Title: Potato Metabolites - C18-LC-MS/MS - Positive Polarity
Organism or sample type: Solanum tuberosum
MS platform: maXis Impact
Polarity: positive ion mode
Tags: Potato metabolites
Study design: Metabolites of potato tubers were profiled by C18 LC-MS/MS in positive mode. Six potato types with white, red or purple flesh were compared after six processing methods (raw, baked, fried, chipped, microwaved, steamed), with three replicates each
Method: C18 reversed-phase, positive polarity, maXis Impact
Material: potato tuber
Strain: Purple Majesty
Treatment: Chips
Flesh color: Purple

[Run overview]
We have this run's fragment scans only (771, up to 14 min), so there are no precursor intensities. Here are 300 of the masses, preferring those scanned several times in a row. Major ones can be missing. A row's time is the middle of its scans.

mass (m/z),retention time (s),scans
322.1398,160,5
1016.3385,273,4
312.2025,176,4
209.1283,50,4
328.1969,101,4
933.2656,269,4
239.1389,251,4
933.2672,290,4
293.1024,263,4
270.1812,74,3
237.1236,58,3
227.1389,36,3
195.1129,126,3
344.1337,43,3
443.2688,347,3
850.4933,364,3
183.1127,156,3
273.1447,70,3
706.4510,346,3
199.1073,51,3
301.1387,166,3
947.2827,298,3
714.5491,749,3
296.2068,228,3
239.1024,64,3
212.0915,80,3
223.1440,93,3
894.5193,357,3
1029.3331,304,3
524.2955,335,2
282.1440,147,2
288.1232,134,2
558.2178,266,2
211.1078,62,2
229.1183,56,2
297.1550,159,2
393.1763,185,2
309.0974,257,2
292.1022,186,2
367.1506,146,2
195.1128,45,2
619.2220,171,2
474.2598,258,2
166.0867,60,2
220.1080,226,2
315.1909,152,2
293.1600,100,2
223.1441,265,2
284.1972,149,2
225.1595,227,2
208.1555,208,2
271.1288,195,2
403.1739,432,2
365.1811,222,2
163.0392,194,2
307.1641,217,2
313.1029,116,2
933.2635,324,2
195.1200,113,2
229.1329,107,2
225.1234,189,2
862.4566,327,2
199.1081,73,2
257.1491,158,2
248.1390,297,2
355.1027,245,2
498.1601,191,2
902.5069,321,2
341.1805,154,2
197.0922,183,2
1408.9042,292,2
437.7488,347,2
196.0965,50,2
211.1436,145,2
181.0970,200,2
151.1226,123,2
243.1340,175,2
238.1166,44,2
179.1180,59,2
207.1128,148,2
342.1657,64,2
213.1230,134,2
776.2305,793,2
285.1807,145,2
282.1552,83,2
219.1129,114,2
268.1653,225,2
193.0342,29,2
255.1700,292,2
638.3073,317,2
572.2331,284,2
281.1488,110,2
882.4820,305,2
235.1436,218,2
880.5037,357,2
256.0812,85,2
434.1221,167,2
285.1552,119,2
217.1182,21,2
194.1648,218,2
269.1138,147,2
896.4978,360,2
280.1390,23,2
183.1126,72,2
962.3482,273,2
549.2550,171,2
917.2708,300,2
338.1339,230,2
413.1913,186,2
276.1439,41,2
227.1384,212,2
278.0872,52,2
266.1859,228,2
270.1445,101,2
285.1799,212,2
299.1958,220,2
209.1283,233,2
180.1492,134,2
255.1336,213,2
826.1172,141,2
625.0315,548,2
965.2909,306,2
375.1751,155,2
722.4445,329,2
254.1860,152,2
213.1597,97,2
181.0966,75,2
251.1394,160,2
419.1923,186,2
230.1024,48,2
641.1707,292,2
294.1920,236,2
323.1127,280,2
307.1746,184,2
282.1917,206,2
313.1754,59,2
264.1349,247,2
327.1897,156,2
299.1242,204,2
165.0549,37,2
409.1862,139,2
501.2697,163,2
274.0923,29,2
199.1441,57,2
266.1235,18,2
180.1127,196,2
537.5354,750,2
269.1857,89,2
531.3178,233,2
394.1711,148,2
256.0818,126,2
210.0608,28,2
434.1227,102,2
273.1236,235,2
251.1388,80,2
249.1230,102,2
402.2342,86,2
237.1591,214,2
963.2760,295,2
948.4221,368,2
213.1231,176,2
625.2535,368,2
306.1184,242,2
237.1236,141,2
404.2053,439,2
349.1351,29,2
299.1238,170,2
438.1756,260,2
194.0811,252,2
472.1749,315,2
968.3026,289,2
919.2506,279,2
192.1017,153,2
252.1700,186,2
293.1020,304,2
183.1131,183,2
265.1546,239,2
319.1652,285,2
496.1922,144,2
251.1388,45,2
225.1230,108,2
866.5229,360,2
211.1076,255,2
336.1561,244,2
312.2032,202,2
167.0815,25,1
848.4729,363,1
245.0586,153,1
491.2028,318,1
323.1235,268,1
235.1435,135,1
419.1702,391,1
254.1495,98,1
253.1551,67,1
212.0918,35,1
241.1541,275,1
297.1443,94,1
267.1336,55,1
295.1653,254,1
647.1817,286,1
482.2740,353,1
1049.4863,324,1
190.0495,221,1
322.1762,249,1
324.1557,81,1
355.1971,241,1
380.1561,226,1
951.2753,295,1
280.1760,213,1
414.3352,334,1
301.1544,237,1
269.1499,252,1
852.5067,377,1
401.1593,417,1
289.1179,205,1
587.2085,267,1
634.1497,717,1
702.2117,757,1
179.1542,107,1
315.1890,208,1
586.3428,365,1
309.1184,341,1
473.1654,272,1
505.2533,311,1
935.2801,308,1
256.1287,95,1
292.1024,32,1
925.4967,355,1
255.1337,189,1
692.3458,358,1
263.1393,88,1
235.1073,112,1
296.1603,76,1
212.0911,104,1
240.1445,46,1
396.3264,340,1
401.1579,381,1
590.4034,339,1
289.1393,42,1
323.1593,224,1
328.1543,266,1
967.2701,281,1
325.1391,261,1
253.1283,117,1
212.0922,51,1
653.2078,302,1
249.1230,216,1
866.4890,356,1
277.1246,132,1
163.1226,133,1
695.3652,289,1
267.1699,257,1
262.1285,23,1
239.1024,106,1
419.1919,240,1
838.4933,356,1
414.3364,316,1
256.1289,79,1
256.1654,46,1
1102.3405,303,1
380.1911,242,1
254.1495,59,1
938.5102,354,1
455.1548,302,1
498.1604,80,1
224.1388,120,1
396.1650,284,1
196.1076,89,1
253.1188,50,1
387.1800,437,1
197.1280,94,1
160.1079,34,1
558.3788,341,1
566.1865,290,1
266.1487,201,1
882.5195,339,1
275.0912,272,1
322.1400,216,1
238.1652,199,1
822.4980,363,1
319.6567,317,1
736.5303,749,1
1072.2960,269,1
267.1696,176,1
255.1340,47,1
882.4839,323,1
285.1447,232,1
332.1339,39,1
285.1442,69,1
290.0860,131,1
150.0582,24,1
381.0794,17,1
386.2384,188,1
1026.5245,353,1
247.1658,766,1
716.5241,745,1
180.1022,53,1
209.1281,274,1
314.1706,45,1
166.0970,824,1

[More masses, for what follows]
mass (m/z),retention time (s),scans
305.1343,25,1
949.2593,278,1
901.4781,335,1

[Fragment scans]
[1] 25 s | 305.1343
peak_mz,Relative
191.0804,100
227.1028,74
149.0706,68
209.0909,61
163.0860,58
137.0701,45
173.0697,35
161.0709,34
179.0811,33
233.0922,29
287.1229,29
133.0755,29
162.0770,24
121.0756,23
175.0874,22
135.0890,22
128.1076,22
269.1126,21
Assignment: [M+H]+ of C12H20N2O7. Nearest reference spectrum Deoxyfructosazine, OCC(O)C(O)Cc1cnc(C(O)C(O)C(O)CO)cn1; the fit is partial, so an isomer is as likely.
Annotated peaks: 287.1229 = C12H19N2O6+ loss of H2O; 269.1126 = C12H17N2O5+ loss of 2 H2O; 233.0922 = C12H13N2O3+; 227.1028 = C10H15N2O4+ loss of C2H6O3; 209.0909 = C10H13N2O3+; 191.0804 = C10H11N2O2+; 179.0811 = C9H11N2O2+; 175.0874 = C10H11N2O+; 173.0697 = C10H9N2O+; 163.0860 = C9H11N2O+; 162.0770 = C6H12NO4+; 161.0709 = C9H9N2O+; 149.0706 = C8H9N2O+; 137.0701 = C7H9N2O+; 133.0755 = C8H9N2+; 121.0756 = C7H9N2+

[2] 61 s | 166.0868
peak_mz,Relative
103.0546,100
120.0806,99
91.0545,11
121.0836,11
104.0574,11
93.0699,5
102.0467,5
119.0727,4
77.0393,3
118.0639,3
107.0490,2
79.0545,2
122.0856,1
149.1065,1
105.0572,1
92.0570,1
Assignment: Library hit: Phenylalanine; C9H11NO2; [M+H]+; NC(Cc1ccccc1)C(=O)O.
Annotated peaks: 120.0806 = C8H10N+ phenylalanine immonium; 103.0546 = C8H7+ loss of CH5NO2; 93.0699 = C7H9+ from *Cc1ccccc1; 91.0545 = C7H7+ benzyl/tropylium; 79.0545 = C6H7+ from *c1ccccc1

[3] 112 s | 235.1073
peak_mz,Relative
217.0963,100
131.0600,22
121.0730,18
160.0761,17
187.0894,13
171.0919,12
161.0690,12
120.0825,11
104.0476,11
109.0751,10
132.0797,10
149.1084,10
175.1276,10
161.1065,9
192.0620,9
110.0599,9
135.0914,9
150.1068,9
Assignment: Tentatively RH-1, CC1=C(N2CC2)C(=O)C(CO)=C(N2CC2)C1=O (C12H14N2O3, [M+H]+).
Annotated peaks: 217.0963 = C12H13N2O2+ loss of H2O; 171.0919 = C11H11N2+ loss of CH2O2 + H2O; 161.1065 = C10H13N2+ loss of C2H2O3; 160.0761 = C10H10NO+ loss of C2H5NO2; 149.1084 = C9H13N2+ loss of C3H2O3; 135.0914 = C8H11N2+; 132.0797 = C9H10N+; 131.0600 = C8H7N2+; 110.0599 = C6H8NO+; 109.0751 = C6H9N2+
Chance of each structure for C12H14N2O3 [M+H]+: 0.50 RH-1, CC1=C(N2CC2)C(=O)C(CO)=C(N2CC2)C1=O; 0.09 CN1C=C(CO)C2C(=O)C(N3CC3)=CC(=O)C21; 0.41 something else

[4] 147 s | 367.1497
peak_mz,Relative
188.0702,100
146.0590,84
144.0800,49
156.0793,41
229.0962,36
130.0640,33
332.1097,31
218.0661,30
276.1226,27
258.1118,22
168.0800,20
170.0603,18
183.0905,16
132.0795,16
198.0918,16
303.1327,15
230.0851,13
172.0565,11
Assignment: [M+H]+ of C17H22N2O7. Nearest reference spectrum 1-beta-D-Glucopyranosyl-L-tryptophan, C1(CO)OC(n2cc(CC(N)C(=O)O)c3ccccc32)C(O)C(O)C1O; the fit is partial, so an isomer is as likely.
Annotated peaks: 303.1327 = C16H19N2O4+ loss of CH2O2 + H2O; 276.1226 = C15H18NO4+ loss of C2H5NO3; 258.1118 = C15H16NO3+; 230.0851 = C16H10N2+•; 229.0962 = C13H13N2O2+; 218.0661 = C8H12NO6+; 198.0918 = C13H12NO+; 188.0702 = C11H10NO2+; 183.0905 = C12H11N2+; 170.0603 = C11H8NO+; 168.0800 = C12H10N+; 146.0590 = C9H8NO+; 144.0800 = C10H10N+; 132.0795 = C9H10N+; 130.0640 = C9H8N+

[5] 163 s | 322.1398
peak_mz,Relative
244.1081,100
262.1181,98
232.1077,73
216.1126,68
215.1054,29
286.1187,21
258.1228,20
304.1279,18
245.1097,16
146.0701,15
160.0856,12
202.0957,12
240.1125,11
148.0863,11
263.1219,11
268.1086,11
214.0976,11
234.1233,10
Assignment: C15H20N3O5+; most likely C15H19N3O5 as [M+H]+. No structure assigned.
Annotated peaks: 304.1279 = C15H18N3O4+ loss of H2O; 286.1187 = C15H16N3O3+ loss of 2 H2O; 268.1086 = C15H14N3O2+ loss of 3 H2O; 262.1181 = C13H16N3O3+ loss of C2H4O2; 258.1228 = C14H16N3O2+ loss of CH2O2 + H2O; 244.1081 = C13H14N3O2+ loss of C2H6O3; 240.1125 = C14H14N3O+; 234.1233 = C12H16N3O2+ loss of C3H4O3; 232.1077 = C12H14N3O2+ loss of C3H6O3; 216.1126 = C12H14N3O+; 214.0976 = C12H12N3O+; 160.0856 = C9H10N3+; 148.0863 = C8H10N3+; 146.0701 = C8H8N3+

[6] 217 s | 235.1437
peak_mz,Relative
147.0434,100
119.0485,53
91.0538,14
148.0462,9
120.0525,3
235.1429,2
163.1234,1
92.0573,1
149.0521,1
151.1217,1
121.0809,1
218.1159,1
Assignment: Coumaroyl putrescin, C13H18N2O2, [M+H]+, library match (level 2). SMILES NCCCCNC(=O)C=Cc1ccc(O)cc1.
Annotated peaks: 235.1429 = C13H19N2O2+ precursor; 218.1159 = C13H16NO2+ loss of NH3; 147.0434 = C9H7O2+ coumaroyl acylium; 119.0485 = C8H7O+ from *C=Cc1ccc(O)cc1; 91.0538 = C7H7+ benzyl/tropylium

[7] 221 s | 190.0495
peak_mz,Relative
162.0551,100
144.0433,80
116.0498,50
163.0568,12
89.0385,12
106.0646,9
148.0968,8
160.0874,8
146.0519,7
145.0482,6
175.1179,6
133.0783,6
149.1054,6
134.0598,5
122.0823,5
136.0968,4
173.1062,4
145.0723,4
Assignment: [M+H]+ of C10H7NO3, probably Kynurenic acid, O=C(O)c1cc(=O)c2ccccc2[nH]1.
Annotated peaks: 162.0551 = C9H8NO2+ loss of CO; 144.0433 = C9H6NO+ loss of CH2O2; 134.0598 = C8H8NO+ loss of C2O2; 116.0498 = C8H6N+ loss of C2H2O3; 106.0646 = C7H8N+ loss of C3O3; 89.0385 = C7H5+
Chance of each structure for C10H7NO3 [M+H]+: 0.84 Kynurenic acid, O=C(O)c1cc(=O)c2ccccc2[nH]1; 0.16 something else

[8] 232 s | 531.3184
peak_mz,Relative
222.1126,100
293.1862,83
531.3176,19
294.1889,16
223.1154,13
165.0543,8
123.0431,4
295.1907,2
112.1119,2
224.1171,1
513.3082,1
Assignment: [M+H]+ of C28H42N4O6, probably Kukoamine A, O=C(CCc1ccc(O)c(O)c1)NCCCNCCCCNCCCNC(=O)CCc1ccc(O)c(O)c1. Likely class: Phenols.
Annotated peaks: 531.3176 = C28H43N4O6+ precursor; 293.1862 = C16H25N2O3+ from *CCCCNCCCNC(=O)CCc1ccc(O)c(O)c1; 222.1126 = C12H16NO3+ from *CCCNC(=O)CCc1ccc(O)c(O)c1; 165.0543 = C9H9O3+ from *C(=O)CCc1ccc(O)c(O)c1
Chance of each structure for C28H42N4O6 [M+H]+: 0.80 Kukoamine A, O=C(CCc1ccc(O)c(O)c1)NCCCNCCCCNCCCNC(=O)CCc1ccc(O)c(O)c1; 0.14 Kukoamine B, NCCCN(CCCCNCCCNC(=O)CCc1ccc(O)c(O)c1)C(=O)CCc1ccc(O)c(O)c1; 0.06 something else

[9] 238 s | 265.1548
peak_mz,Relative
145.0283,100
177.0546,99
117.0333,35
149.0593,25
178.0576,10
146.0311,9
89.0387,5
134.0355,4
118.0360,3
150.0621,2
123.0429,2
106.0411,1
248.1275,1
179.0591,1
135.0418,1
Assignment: Feruloylputrescine, C14H20N2O3, [M+H]+, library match (level 2). SMILES COc1cc(C=CC(=O)NCCCCN)ccc1O No standard was run, so an isomer is possible.
Annotated peaks: 248.1275 = C14H18NO3+ loss of NH3; 177.0546 = C10H9O3+ feruloyl acylium; 149.0593 = C9H9O2+ from *C=Cc1ccc(O)c(OC)c1; 145.0283 = C9H5O2+; 117.0333 = C8H5O+; 89.0387 = C7H5+

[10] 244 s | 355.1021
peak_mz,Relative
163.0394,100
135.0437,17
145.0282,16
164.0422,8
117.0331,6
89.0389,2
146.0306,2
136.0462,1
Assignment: [M+H]+, C16H18O9, O=C(C=Cc1ccc(O)c(O)c1)OC1CC(O)(C(=O)O)CC(O)C1O, Chlorogenic Acid [level 2] Could also be Cryptochlorogenic acid (O=C(C=Cc1ccc(O)c(O)c1)OC1C(O)CC(O)(C(=O)O)CC1O).
Annotated peaks: 163.0394 = C9H7O3+; 145.0282 = C9H5O2+; 135.0437 = C8H7O2+; 117.0331 = C8H5O+; 89.0389 = C7H5+

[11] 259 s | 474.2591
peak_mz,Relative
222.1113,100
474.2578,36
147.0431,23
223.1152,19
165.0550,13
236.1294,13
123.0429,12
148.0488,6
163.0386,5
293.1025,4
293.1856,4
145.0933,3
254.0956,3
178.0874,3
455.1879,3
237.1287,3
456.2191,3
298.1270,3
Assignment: [M+H]+ of C25H35N3O6; probably Di-dihydrocaffeoyl spermidine, O=C(CCc1ccc(O)c(O)c1)NCCCCNCCCNC(=O)CCc1ccc(O)c(O)c1 or a near isomer.
Annotated peaks: 474.2578 = C25H36N3O6+ precursor; 293.1025 = C15H17O6+; 236.1294 = C13H18NO3+; 222.1113 = C12H16NO3+; 165.0550 = C9H9O3+; 163.0386 = C9H7O3+; 147.0431 = C9H7O2+
Chance of each structure for C25H35N3O6 [M+H]+: 0.31 Di-dihydrocaffeoyl spermidine, O=C(CCc1ccc(O)c(O)c1)NCCCCNCCCNC(=O)CCc1ccc(O)c(O)c1; 0.09 NCCCCN(CCCNC(=O)CCc1ccc(O)c(O)c1)C(=O)CCc1ccc(O)c(O)c1; 0.06 NCCCN(CCCCNC(=O)CCc1ccc(O)c(O)c1)C(=O)CCc1ccc(O)c(O)c1; 0.54 something else

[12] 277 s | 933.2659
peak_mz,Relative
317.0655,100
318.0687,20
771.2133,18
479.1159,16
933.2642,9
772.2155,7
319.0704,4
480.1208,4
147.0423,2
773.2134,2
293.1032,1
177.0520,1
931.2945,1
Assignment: Putatively Petunidin-3-coumaroyl rutinoside-5-glucoside (C43H49O23, [M]+): COc1cc(-c2[o+]c3cc(O)cc(OC4OC(CO)C(O)C(O)C4O)c3cc2OC2OC(COC3OC(C)C(OC(=O)C=Cc4ccc(O)cc4)C(O)C3O)C(O)C(O)C2O)cc(O)c1O Isomers are not excluded.
Annotated peaks: 933.2642 = C43H49O23+ precursor; 773.2134 = C33H41O21+; 771.2133 = C37H39O18+; 317.0655 = C16H13O7+

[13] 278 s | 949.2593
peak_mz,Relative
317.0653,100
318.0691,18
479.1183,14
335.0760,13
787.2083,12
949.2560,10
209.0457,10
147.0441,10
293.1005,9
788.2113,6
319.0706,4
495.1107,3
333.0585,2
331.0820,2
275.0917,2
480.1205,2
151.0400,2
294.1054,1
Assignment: Tentatively COc1cc(-c2[o+]c3cc(O)cc(OC4OC(CO)C(O)C(O)C4O)c3cc2OC2OC(COC3OC(C)C(OC(=O)C=Cc4ccc(O)c(O)c4)C(O)C3O)C(O)C(O)C2O)cc(O)c1O or a related isomer (C43H49O24, [M]+).
Annotated peaks: 949.2560 = C43H49O24+ precursor; 787.2083 = C37H39O19+; 479.1183 = C22H23O12+; 335.0760 = C16H15O8+; 317.0653 = C16H13O7+; 293.1005 = C15H17O6+; 209.0457 = C10H9O5+; 147.0441 = C9H7O2+
Chance of each structure for C43H49O24 [M]+: 0.38 COc1cc(-c2[o+]c3cc(O)cc(OC4OC(CO)C(O)C(O)C4O)c3cc2OC2OC(COC3OC(C)C(OC(=O)C=Cc4ccc(O)c(O)c4)C(O)C3O)C(O)C(O)C2O)cc(O)c1O; 0.06 COc1cc(-c2[o+]c3cc(O)cc(OC4OC(CO)C(O)C(O)C4O)c3cc2OC2OC(COC3OC(C)C(O)C(O)C3O)C(O)C(OC(=O)C=Cc3ccc(O)c(O)c3)C2O)cc(O)c1O; 0.56 something else

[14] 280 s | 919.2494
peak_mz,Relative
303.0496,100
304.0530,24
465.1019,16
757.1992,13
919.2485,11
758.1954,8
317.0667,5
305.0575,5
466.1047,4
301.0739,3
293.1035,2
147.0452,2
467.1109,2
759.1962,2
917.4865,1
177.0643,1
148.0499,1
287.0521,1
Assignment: Tentatively Delphinidin-3-coumaroyl rutinoside-5-glucoside, CC1OC(OCC2OC(Oc3cc4c(OC5OC(CO)C(O)C(O)C5O)cc(O)cc4[o+]c3-c3cc(O)c(O)c(O)c3)C(O)C(O)C2O)C(O)C(O)C1OC(=O)C=Cc1ccc(O)cc1 or a related isomer (C42H47O23, [M]+).
Annotated peaks: 919.2485 = C42H47O23+ precursor; 757.1992 = C36H37O18+; 465.1019 = C21H21O12+; 317.0667 = C16H13O7+; 303.0496 = C15H11O7+

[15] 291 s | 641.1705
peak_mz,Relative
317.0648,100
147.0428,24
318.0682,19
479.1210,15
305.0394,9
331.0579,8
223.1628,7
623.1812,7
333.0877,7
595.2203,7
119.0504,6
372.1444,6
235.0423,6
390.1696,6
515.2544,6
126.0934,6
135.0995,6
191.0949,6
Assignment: Tentatively Isorhamnetin-3,7-di-O-glucoside, COc1cc(-c2oc3cc(OC4OC(CO)C(O)C(O)C4O)cc(O)c3c(=O)c2OC2OC(CO)C(O)C(O)C2O)ccc1O or a related isomer (C28H32O17, [M+H]+).
Annotated peaks: 331.0579 = C20H11O5+; 317.0648 = C16H13O7+; 147.0428 = C9H7O2+

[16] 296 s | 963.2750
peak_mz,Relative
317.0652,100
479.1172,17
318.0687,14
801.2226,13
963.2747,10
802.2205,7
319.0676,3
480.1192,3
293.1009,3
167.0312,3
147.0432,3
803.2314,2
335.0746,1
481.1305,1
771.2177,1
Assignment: Tentatively COc1cc(C=CC(=O)OC2C(C)OC(OCC3OC(Oc4cc5c(OC6OC(CO)C(O)C(O)C6O)cc(O)cc5[o+]c4-c4cc(O)c(O)c(OC)c4)C(O)C(O)C3O)C(O)C2O)ccc1O or a related isomer (C44H51O24, [M]+).
Annotated peaks: 963.2747 = C44H51O24+ precursor; 801.2226 = C38H41O19+; 479.1172 = C22H23O12+; 317.0652 = C16H13O7+
Chance of each structure for C44H51O24 [M]+: 0.33 COc1cc(C=CC(=O)OC2C(C)OC(OCC3OC(Oc4cc5c(OC6OC(CO)C(O)C(O)C6O)cc(O)cc5[o+]c4-c4cc(O)c(O)c(OC)c4)C(O)C(O)C3O)C(O)C2O)ccc1O; 0.04 COc1ccc(C=CC(=O)OC2C(C)OC(OCC3OC(Oc4cc5c(OC6OC(CO)C(O)C(O)C6O)cc(O)cc5[o+]c4-c4cc(O)c(O)c(OC)c4)C(O)C(O)C3O)C(O)C2O)cc1O; 0.04 COc1cc(C=CC(=O)OC2C(O)C(C)OC(OC3C(CO)OC(Oc4cc5c(OC6OC(CO)C(O)C(O)C6O)cc(O)cc5[o+]c4-c4cc(O)c(O)c(OC)c4)C(O)C3O)C2O)ccc1O; 0.59 something else

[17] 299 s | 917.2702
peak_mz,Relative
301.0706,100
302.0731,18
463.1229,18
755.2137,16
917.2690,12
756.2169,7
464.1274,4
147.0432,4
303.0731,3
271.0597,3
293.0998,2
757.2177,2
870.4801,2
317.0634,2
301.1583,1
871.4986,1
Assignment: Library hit: COc1cc(-c2[o+]c3cccc(OC4OC(CO)C(O)C(O)C4O)c3cc2OC2OC(COC3OC(C)C(OC(=O)C=Cc4ccc(O)cc4)C(O)C3O)C(O)C(O)C2O)cc(O)c1O; C43H49O22; [M]+. Isomers are not excluded.
Annotated peaks: 917.2690 = C43H49O22+ precursor; 755.2137 = C37H39O17+; 463.1229 = C22H23O11+; 317.0634 = C16H13O7+; 303.0731 = C12H15O9+; 301.0706 = C16H13O6+; 293.0998 = C15H17O6+; 271.0597 = C15H11O5+; 147.0432 = C9H7O2+

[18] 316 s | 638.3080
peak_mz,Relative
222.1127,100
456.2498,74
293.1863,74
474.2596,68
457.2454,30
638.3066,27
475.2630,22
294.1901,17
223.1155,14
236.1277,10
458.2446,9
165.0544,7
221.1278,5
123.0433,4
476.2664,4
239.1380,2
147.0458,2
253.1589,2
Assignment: Tentatively O=C(CCc1ccc(O)c(O)c1)NCCCCN(CCCNC(=O)CCc1ccc(O)c(O)c1)C(=O)CCc1ccc(O)c(O)c1 (C34H43N3O9, [M+H]+).
Annotated peaks: 638.3066 = C34H44N3O9+ precursor; 474.2596 = C25H36N3O6+; 458.2446 = C28H32N3O3+; 293.1863 = C16H25N2O3+; 236.1277 = C13H18NO3+; 222.1127 = C12H16NO3+; 221.1278 = C12H17N2O2+; 165.0544 = C9H9O3+; 123.0433 = C7H7O2+
Chance of each structure for C34H43N3O9 [M+H]+: 0.59 O=C(CCc1ccc(O)c(O)c1)NCCCCN(CCCNC(=O)CCc1ccc(O)c(O)c1)C(=O)CCc1ccc(O)c(O)c1; 0.41 something else

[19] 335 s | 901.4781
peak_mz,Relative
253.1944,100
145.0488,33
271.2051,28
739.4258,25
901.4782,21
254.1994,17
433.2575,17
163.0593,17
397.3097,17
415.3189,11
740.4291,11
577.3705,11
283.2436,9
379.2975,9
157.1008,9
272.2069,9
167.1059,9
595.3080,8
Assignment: Tentatively CC(CCC1(O)OC2CC3C4CC=C5CC(OC6OC(CO)C(OC7OC(CO)C(O)C(O)C7O)C(O)C6O)CCC5(C)C4CCC3(C)C2C1C)COC1OC(CO)C(O)C(O)C1O or a related isomer (C45H74O19, [M+H-H2O]+).
Annotated peaks: 901.4782 = C45H73O18+ precursor; 739.4258 = C39H63O13+; 595.3080 = C31H47O11+; 577.3705 = C33H53O8+; 433.2575 = C25H37O6+; 415.3189 = C27H43O3+; 397.3097 = C27H41O2+; 379.2975 = C27H39O+; 283.2436 = C21H31+; 271.2051 = C19H27O+; 253.1944 = C19H25+; 167.1059 = C10H15O2+; 163.0593 = C6H11O5+; 157.1008 = C12H13+; 145.0488 = C6H9O4+
Chance of each structure for C45H74O19 [M+H-H2O]+: 0.04 CC(CCC1(O)OC2CC3C4CC=C5CC(OC6OC(CO)C(O)C(O)C6OC6OC(CO)C(O)C(O)C6O)CCC5(C)C4CCC3(C)C2C1C)COC1OC(CO)C(O)C(O)C1O; 0.04 Melongoside O, CC(CCC1(O)OC2CC3C4CC=C5CC(OC6OC(CO)C(O)C(OC7OC(CO)C(O)C(O)C7O)C6O)CCC5(C)C4CCC3(C)C2C1C)COC1OC(CO)C(O)C(O)C1O; 0.04 CC(CCC1(O)OC2CC3C4CC=C5CC(OC6OC(CO)C(OC7OC(CO)C(O)C(O)C7O)C(O)C6O)CCC5(C)C4CCC3(C)C2C1C)COC1OC(CO)C(O)C(O)C1O; 0.88 something else

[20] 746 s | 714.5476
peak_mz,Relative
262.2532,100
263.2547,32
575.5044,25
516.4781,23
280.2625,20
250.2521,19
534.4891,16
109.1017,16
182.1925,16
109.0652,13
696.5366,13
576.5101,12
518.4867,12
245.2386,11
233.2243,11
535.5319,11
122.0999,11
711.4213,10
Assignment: Probably HexCer 34:2;O3, C40H75NO9, as [M+H]+.
Annotated peaks: 696.5366 = C40H74NO8+ loss of H2O; 575.5044 = C37H67O4+; 534.4891 = C34H64NO3+; 518.4867 = C38H62+•; 516.4781 = C34H62NO2+; 280.2625 = C18H34NO+; 262.2532 = C18H32N+; 250.2521 = C17H32N+; 109.1017 = C8H13+; 109.0652 = C7H9O+

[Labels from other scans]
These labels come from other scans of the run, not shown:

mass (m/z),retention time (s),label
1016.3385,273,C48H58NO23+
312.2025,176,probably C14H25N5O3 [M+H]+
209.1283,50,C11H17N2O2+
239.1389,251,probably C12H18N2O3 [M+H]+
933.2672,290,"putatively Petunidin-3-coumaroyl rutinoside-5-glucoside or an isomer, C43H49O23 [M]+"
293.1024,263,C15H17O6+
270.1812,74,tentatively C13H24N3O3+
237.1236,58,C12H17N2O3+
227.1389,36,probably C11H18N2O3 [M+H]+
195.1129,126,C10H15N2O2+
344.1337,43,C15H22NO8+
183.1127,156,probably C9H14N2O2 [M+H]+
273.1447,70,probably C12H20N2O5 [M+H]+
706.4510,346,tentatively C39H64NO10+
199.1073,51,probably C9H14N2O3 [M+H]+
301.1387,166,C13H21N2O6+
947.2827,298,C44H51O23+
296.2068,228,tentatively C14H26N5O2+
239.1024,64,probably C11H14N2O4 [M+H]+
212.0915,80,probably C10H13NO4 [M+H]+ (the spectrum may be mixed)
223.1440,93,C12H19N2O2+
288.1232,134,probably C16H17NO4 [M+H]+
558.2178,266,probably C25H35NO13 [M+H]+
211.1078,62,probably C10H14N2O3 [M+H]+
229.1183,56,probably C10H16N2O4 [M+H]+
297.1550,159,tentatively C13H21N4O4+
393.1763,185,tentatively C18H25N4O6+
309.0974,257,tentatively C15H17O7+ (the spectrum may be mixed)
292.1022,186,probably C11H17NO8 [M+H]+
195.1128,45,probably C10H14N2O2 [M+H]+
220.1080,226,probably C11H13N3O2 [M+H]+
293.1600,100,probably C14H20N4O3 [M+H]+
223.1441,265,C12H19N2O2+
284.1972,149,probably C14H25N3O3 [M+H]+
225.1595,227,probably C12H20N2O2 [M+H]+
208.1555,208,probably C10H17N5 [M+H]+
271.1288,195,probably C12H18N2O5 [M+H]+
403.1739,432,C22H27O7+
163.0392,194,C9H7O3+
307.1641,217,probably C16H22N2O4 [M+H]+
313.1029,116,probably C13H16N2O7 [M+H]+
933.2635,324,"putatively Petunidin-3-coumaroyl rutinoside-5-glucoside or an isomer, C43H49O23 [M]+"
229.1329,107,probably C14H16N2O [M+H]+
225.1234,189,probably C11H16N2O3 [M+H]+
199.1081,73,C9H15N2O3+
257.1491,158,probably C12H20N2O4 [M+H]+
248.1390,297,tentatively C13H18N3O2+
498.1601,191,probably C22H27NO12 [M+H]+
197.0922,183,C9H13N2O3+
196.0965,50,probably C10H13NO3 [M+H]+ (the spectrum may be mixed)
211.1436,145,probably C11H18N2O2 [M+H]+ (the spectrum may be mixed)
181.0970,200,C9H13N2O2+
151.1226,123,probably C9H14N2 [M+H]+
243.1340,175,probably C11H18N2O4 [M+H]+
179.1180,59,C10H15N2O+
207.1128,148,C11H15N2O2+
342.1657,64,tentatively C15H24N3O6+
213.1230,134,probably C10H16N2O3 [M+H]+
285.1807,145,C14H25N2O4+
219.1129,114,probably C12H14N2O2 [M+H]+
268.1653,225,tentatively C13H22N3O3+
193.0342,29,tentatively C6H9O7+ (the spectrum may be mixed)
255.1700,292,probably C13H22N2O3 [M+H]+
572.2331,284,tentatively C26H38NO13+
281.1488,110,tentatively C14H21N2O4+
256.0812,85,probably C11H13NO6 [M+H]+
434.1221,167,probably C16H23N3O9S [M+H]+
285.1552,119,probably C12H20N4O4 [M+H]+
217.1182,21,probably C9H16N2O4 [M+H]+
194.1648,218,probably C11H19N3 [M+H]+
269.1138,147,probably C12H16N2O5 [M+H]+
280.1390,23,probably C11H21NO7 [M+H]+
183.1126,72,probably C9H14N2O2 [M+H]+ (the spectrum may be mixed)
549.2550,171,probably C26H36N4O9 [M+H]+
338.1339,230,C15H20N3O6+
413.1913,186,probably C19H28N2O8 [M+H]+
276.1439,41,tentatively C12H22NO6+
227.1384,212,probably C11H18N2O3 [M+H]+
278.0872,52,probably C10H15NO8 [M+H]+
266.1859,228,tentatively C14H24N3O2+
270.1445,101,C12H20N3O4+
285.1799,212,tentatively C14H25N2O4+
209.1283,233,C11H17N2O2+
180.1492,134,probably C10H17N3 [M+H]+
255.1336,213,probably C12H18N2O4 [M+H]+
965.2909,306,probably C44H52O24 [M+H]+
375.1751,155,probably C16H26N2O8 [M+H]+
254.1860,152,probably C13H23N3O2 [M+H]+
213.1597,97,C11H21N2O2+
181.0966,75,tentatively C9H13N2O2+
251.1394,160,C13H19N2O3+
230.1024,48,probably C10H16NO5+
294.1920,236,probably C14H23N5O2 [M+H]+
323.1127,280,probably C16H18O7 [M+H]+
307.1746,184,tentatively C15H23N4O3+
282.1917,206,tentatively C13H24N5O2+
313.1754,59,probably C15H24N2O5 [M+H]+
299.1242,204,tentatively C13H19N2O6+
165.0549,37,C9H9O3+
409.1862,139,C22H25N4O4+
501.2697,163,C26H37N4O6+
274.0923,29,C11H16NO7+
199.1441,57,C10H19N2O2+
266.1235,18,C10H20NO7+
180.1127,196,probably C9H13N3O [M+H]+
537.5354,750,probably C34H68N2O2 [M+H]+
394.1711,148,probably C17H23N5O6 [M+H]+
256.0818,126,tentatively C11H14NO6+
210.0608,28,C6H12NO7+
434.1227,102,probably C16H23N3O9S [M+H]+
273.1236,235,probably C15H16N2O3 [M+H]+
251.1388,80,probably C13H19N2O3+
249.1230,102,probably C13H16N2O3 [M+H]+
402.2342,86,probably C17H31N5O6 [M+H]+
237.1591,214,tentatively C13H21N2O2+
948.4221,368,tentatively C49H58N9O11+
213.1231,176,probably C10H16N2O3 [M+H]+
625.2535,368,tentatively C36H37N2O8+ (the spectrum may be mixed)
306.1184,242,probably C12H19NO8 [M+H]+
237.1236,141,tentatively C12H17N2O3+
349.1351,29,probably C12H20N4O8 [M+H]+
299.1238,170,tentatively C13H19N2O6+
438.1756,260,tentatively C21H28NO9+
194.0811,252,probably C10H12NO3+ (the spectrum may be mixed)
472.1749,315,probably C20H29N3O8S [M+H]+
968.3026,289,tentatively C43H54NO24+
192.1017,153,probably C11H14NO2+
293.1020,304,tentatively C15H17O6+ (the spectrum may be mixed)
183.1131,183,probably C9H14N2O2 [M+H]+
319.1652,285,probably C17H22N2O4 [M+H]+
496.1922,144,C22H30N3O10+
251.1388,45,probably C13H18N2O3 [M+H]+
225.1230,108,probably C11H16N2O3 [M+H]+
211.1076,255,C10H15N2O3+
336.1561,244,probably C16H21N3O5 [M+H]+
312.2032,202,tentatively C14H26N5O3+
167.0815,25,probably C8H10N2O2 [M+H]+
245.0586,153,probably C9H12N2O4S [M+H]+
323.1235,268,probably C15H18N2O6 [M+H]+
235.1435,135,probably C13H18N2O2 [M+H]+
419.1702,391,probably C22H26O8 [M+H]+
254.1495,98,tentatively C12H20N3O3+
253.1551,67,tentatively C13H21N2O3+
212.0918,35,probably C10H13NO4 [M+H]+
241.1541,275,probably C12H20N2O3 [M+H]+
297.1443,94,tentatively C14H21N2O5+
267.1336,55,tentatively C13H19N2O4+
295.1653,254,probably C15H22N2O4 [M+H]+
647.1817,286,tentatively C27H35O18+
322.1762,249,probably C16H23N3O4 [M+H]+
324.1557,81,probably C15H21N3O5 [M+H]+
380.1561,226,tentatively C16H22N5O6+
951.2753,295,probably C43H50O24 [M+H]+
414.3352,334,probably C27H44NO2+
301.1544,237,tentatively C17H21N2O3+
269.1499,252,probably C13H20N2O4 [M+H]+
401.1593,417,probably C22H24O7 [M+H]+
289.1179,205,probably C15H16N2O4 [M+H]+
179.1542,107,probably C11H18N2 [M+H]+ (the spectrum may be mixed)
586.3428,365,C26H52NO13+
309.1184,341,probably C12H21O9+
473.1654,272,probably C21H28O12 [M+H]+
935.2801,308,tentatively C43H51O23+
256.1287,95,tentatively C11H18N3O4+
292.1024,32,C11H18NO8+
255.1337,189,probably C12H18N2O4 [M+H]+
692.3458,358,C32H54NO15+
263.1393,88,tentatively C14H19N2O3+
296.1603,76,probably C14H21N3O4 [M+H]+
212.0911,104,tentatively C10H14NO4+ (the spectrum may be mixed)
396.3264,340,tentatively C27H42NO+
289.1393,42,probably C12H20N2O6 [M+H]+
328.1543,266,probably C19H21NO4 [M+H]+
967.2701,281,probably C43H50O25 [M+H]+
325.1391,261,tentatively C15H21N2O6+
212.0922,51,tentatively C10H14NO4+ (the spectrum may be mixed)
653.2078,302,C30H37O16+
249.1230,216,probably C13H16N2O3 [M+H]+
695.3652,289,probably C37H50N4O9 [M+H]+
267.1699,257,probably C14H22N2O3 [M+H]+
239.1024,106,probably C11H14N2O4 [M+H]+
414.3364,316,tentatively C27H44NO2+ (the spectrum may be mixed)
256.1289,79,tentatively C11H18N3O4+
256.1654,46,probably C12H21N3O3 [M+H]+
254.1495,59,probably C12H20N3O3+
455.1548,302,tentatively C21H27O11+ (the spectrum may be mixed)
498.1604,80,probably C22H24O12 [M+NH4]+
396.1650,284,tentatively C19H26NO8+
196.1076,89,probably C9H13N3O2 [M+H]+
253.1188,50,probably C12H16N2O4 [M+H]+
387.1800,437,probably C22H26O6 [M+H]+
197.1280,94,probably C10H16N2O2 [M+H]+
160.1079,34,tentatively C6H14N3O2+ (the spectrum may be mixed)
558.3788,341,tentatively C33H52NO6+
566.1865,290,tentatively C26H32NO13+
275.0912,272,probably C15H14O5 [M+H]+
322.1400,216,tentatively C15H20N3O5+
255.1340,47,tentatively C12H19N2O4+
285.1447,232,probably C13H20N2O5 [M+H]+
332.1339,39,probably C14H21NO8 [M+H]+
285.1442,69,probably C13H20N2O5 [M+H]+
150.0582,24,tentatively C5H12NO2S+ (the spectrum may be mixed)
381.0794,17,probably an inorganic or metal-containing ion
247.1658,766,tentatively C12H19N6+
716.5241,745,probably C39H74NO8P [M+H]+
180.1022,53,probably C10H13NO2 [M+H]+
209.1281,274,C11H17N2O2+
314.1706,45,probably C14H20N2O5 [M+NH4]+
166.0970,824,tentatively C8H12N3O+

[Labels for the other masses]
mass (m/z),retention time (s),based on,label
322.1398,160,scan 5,probably C15H19N3O5 [M+H]+
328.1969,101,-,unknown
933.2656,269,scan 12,"putatively Petunidin-3-coumaroyl rutinoside-5-glucoside or an isomer, C43H49O23 [M]+"
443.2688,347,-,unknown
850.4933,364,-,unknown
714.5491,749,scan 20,"likely HexCer 34:2;O3, C40H75NO9 [M+H]+"
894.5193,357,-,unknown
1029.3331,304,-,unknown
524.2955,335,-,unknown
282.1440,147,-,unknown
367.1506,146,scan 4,"tentatively 1-beta-D-Glucopyranosyl-L-tryptophan or an isomer, C17H22N2O7 [M+H]+"
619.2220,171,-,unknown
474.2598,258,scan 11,"likely Di-dihydrocaffeoyl spermidine or an isomer, C25H35N3O6 [M+H]+"
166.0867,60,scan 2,"putatively Phenylalanine, C9H11NO2 [M+H]+"
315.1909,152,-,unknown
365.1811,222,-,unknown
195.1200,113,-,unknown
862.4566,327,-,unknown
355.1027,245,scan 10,"putatively Chlorogenic Acid or an isomer, C16H18O9 [M+H]+"
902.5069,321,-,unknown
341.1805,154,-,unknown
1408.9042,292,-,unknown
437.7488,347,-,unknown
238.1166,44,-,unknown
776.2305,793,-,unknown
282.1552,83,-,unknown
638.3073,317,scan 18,"tentatively O=C(CCc1ccc(O)c(O)c1)NCCCCN(CCCNC(=O)CCc1ccc(O)c(O)c1)C(=O)CCc1ccc(O)c(O)c1, C34H43N3O9 [M+H]+"
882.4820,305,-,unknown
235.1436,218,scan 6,"putatively Coumaroyl putrescin, C13H18N2O2 [M+H]+"
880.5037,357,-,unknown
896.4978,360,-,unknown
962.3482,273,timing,probably [2M+NH4]+ of the molecule that gives 473.1654 (C21H28O12)
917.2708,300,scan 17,"putatively COc1cc(-c2[o+]c3cccc(OC4OC(CO)C(O)C(O)C4O)c3cc2OC2OC(COC3OC(C)C(OC(=O)C=Cc4ccc(O)cc4)C(O)C3O)C(O)C(O)C2O)cc(O)c1O or an isomer, C43H49O22 [M]+"
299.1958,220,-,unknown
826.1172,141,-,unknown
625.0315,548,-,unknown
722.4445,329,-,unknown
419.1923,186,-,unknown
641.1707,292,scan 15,"tentatively Isorhamnetin-3,7-di-O-glucoside or an isomer, C28H32O17 [M+H]+"
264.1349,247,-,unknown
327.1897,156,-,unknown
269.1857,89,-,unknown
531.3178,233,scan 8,"likely Kukoamine A, C28H42N4O6 [M+H]+"
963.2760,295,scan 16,"tentatively COc1cc(C=CC(=O)OC2C(C)OC(OCC3OC(Oc4cc5c(OC6OC(CO)C(O)C(O)C6O)cc(O)cc5[o+]c4-c4cc(O)c(O)c(OC)c4)C(O)C(O)C3O)C(O)C2O)ccc1O or an isomer, C44H51O24 [M]+"
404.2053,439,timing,probably [M+NH4]+ of the molecule that gives 387.1800 (C22H26O6)
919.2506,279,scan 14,"tentatively Delphinidin-3-coumaroyl rutinoside-5-glucoside or an isomer, C42H47O23 [M]+"
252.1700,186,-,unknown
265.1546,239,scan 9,"putatively Feruloylputrescine, C14H20N2O3 [M+H]+"
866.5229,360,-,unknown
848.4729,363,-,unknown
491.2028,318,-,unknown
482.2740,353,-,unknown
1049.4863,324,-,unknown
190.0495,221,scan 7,"likely Kynurenic acid, C10H7NO3 [M+H]+"
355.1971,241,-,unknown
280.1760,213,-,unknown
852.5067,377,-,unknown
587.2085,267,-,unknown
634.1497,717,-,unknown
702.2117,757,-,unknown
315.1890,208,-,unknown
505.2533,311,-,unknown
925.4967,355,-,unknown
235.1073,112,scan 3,"tentatively RH-1, C12H14N2O3 [M+H]+"
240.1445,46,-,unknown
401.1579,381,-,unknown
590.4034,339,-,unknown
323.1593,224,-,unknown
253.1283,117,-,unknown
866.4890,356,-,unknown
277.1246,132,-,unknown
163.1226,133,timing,probably [M+H-NH3]+ of the molecule that gives 180.1492 (C10H17N3)
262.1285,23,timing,probably [M+H-H2O]+ of the molecule that gives 280.1390 (C11H21NO7)
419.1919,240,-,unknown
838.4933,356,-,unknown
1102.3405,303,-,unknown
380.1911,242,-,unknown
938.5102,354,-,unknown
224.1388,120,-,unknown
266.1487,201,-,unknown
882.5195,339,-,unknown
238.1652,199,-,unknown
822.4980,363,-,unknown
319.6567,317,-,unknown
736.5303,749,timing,probably [M+Na]+ of the molecule that gives 714.5491 (likely HexCer 34:2;O3)
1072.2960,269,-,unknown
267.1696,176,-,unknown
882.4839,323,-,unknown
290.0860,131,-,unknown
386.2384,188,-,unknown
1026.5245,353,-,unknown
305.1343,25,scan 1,"tentatively Deoxyfructosazine or an isomer, C12H20N2O7 [M+H]+"
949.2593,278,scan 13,"tentatively COc1cc(-c2[o+]c3cc(O)cc(OC4OC(CO)C(O)C(O)C4O)c3cc2OC2OC(COC3OC(C)C(OC(=O)C=Cc4ccc(O)c(O)c4)C(O)C3O)C(O)C(O)C2O)cc(O)c1O or an isomer, C43H49O24 [M]+"
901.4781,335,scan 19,"tentatively CC(CCC1(O)OC2CC3C4CC=C5CC(OC6OC(CO)C(OC7OC(CO)C(O)C(O)C7O)C(O)C6O)CCC5(C)C4CCC3(C)C2C1C)COC1OC(CO)C(O)C(O)C1O or an isomer, C45H74O19 [M+H-H2O]+"

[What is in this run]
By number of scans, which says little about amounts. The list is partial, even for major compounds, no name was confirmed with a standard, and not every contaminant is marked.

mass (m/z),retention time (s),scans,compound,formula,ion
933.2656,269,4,putatively Petunidin-3-coumaroyl rutinoside-5-glucoside or an isomer,C43H49O23,[M]+
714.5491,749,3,likely HexCer 34:2;O3,C40H75NO9,[M+H]+
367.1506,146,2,tentatively 1-beta-D-Glucopyranosyl-L-tryptophan or an isomer,C17H22N2O7,[M+H]+
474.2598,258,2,likely Di-dihydrocaffeoyl spermidine or an isomer,C25H35N3O6,[M+H]+
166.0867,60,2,putatively Phenylalanine,C9H11NO2,[M+H]+
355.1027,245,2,putatively Chlorogenic Acid or an isomer,C16H18O9,[M+H]+
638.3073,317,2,tentatively O=C(CCc1ccc(O)c(O)c1)NCCCCN(CCCNC(=O)CCc1ccc(O)c(O)c1)C(=O)CCc1ccc(O)c(O)c1,C34H43N3O9,[M+H]+
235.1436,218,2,putatively Coumaroyl putrescin,C13H18N2O2,[M+H]+
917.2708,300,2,putatively COc1cc(-c2[o+]c3cccc(OC4OC(CO)C(O)C(O)C4O)c3cc2OC2OC(COC3OC(C)C(OC(=O)C=Cc4ccc(O)cc4)C(O)C3O)C(O)C(O)C2O)cc(O)c1O or an isomer,C43H49O22,[M]+
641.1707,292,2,"tentatively Isorhamnetin-3,7-di-O-glucoside or an isomer",C28H32O17,[M+H]+
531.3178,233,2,likely Kukoamine A,C28H42N4O6,[M+H]+
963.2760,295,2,tentatively COc1cc(C=CC(=O)OC2C(C)OC(OCC3OC(Oc4cc5c(OC6OC(CO)C(O)C(O)C6O)cc(O)cc5[o+]c4-c4cc(O)c(O)c(OC)c4)C(O)C(O)C3O)C(O)C2O)ccc1O or an isomer,C44H51O24,[M]+
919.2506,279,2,tentatively Delphinidin-3-coumaroyl rutinoside-5-glucoside or an isomer,C42H47O23,[M]+
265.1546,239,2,putatively Feruloylputrescine,C14H20N2O3,[M+H]+
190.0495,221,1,likely Kynurenic acid,C10H7NO3,[M+H]+
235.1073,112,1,tentatively RH-1,C12H14N2O3,[M+H]+
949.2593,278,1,tentatively COc1cc(-c2[o+]c3cc(O)cc(OC4OC(CO)C(O)C(O)C4O)c3cc2OC2OC(COC3OC(C)C(OC(=O)C=Cc4ccc(O)c(O)c4)C(O)C3O)C(O)C(O)C2O)cc(O)c1O or an isomer,C43H49O24,[M]+
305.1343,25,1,tentatively Deoxyfructosazine or an isomer,C12H20N2O7,[M+H]+
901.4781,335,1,tentatively CC(CCC1(O)OC2CC3C4CC=C5CC(OC6OC(CO)C(OC7OC(CO)C(O)C(O)C7O)C(O)C6O)CCC5(C)C4CCC3(C)C2C1C)COC1OC(CO)C(O)C(O)C1O or an isomer,C45H74O19,[M+H-H2O]+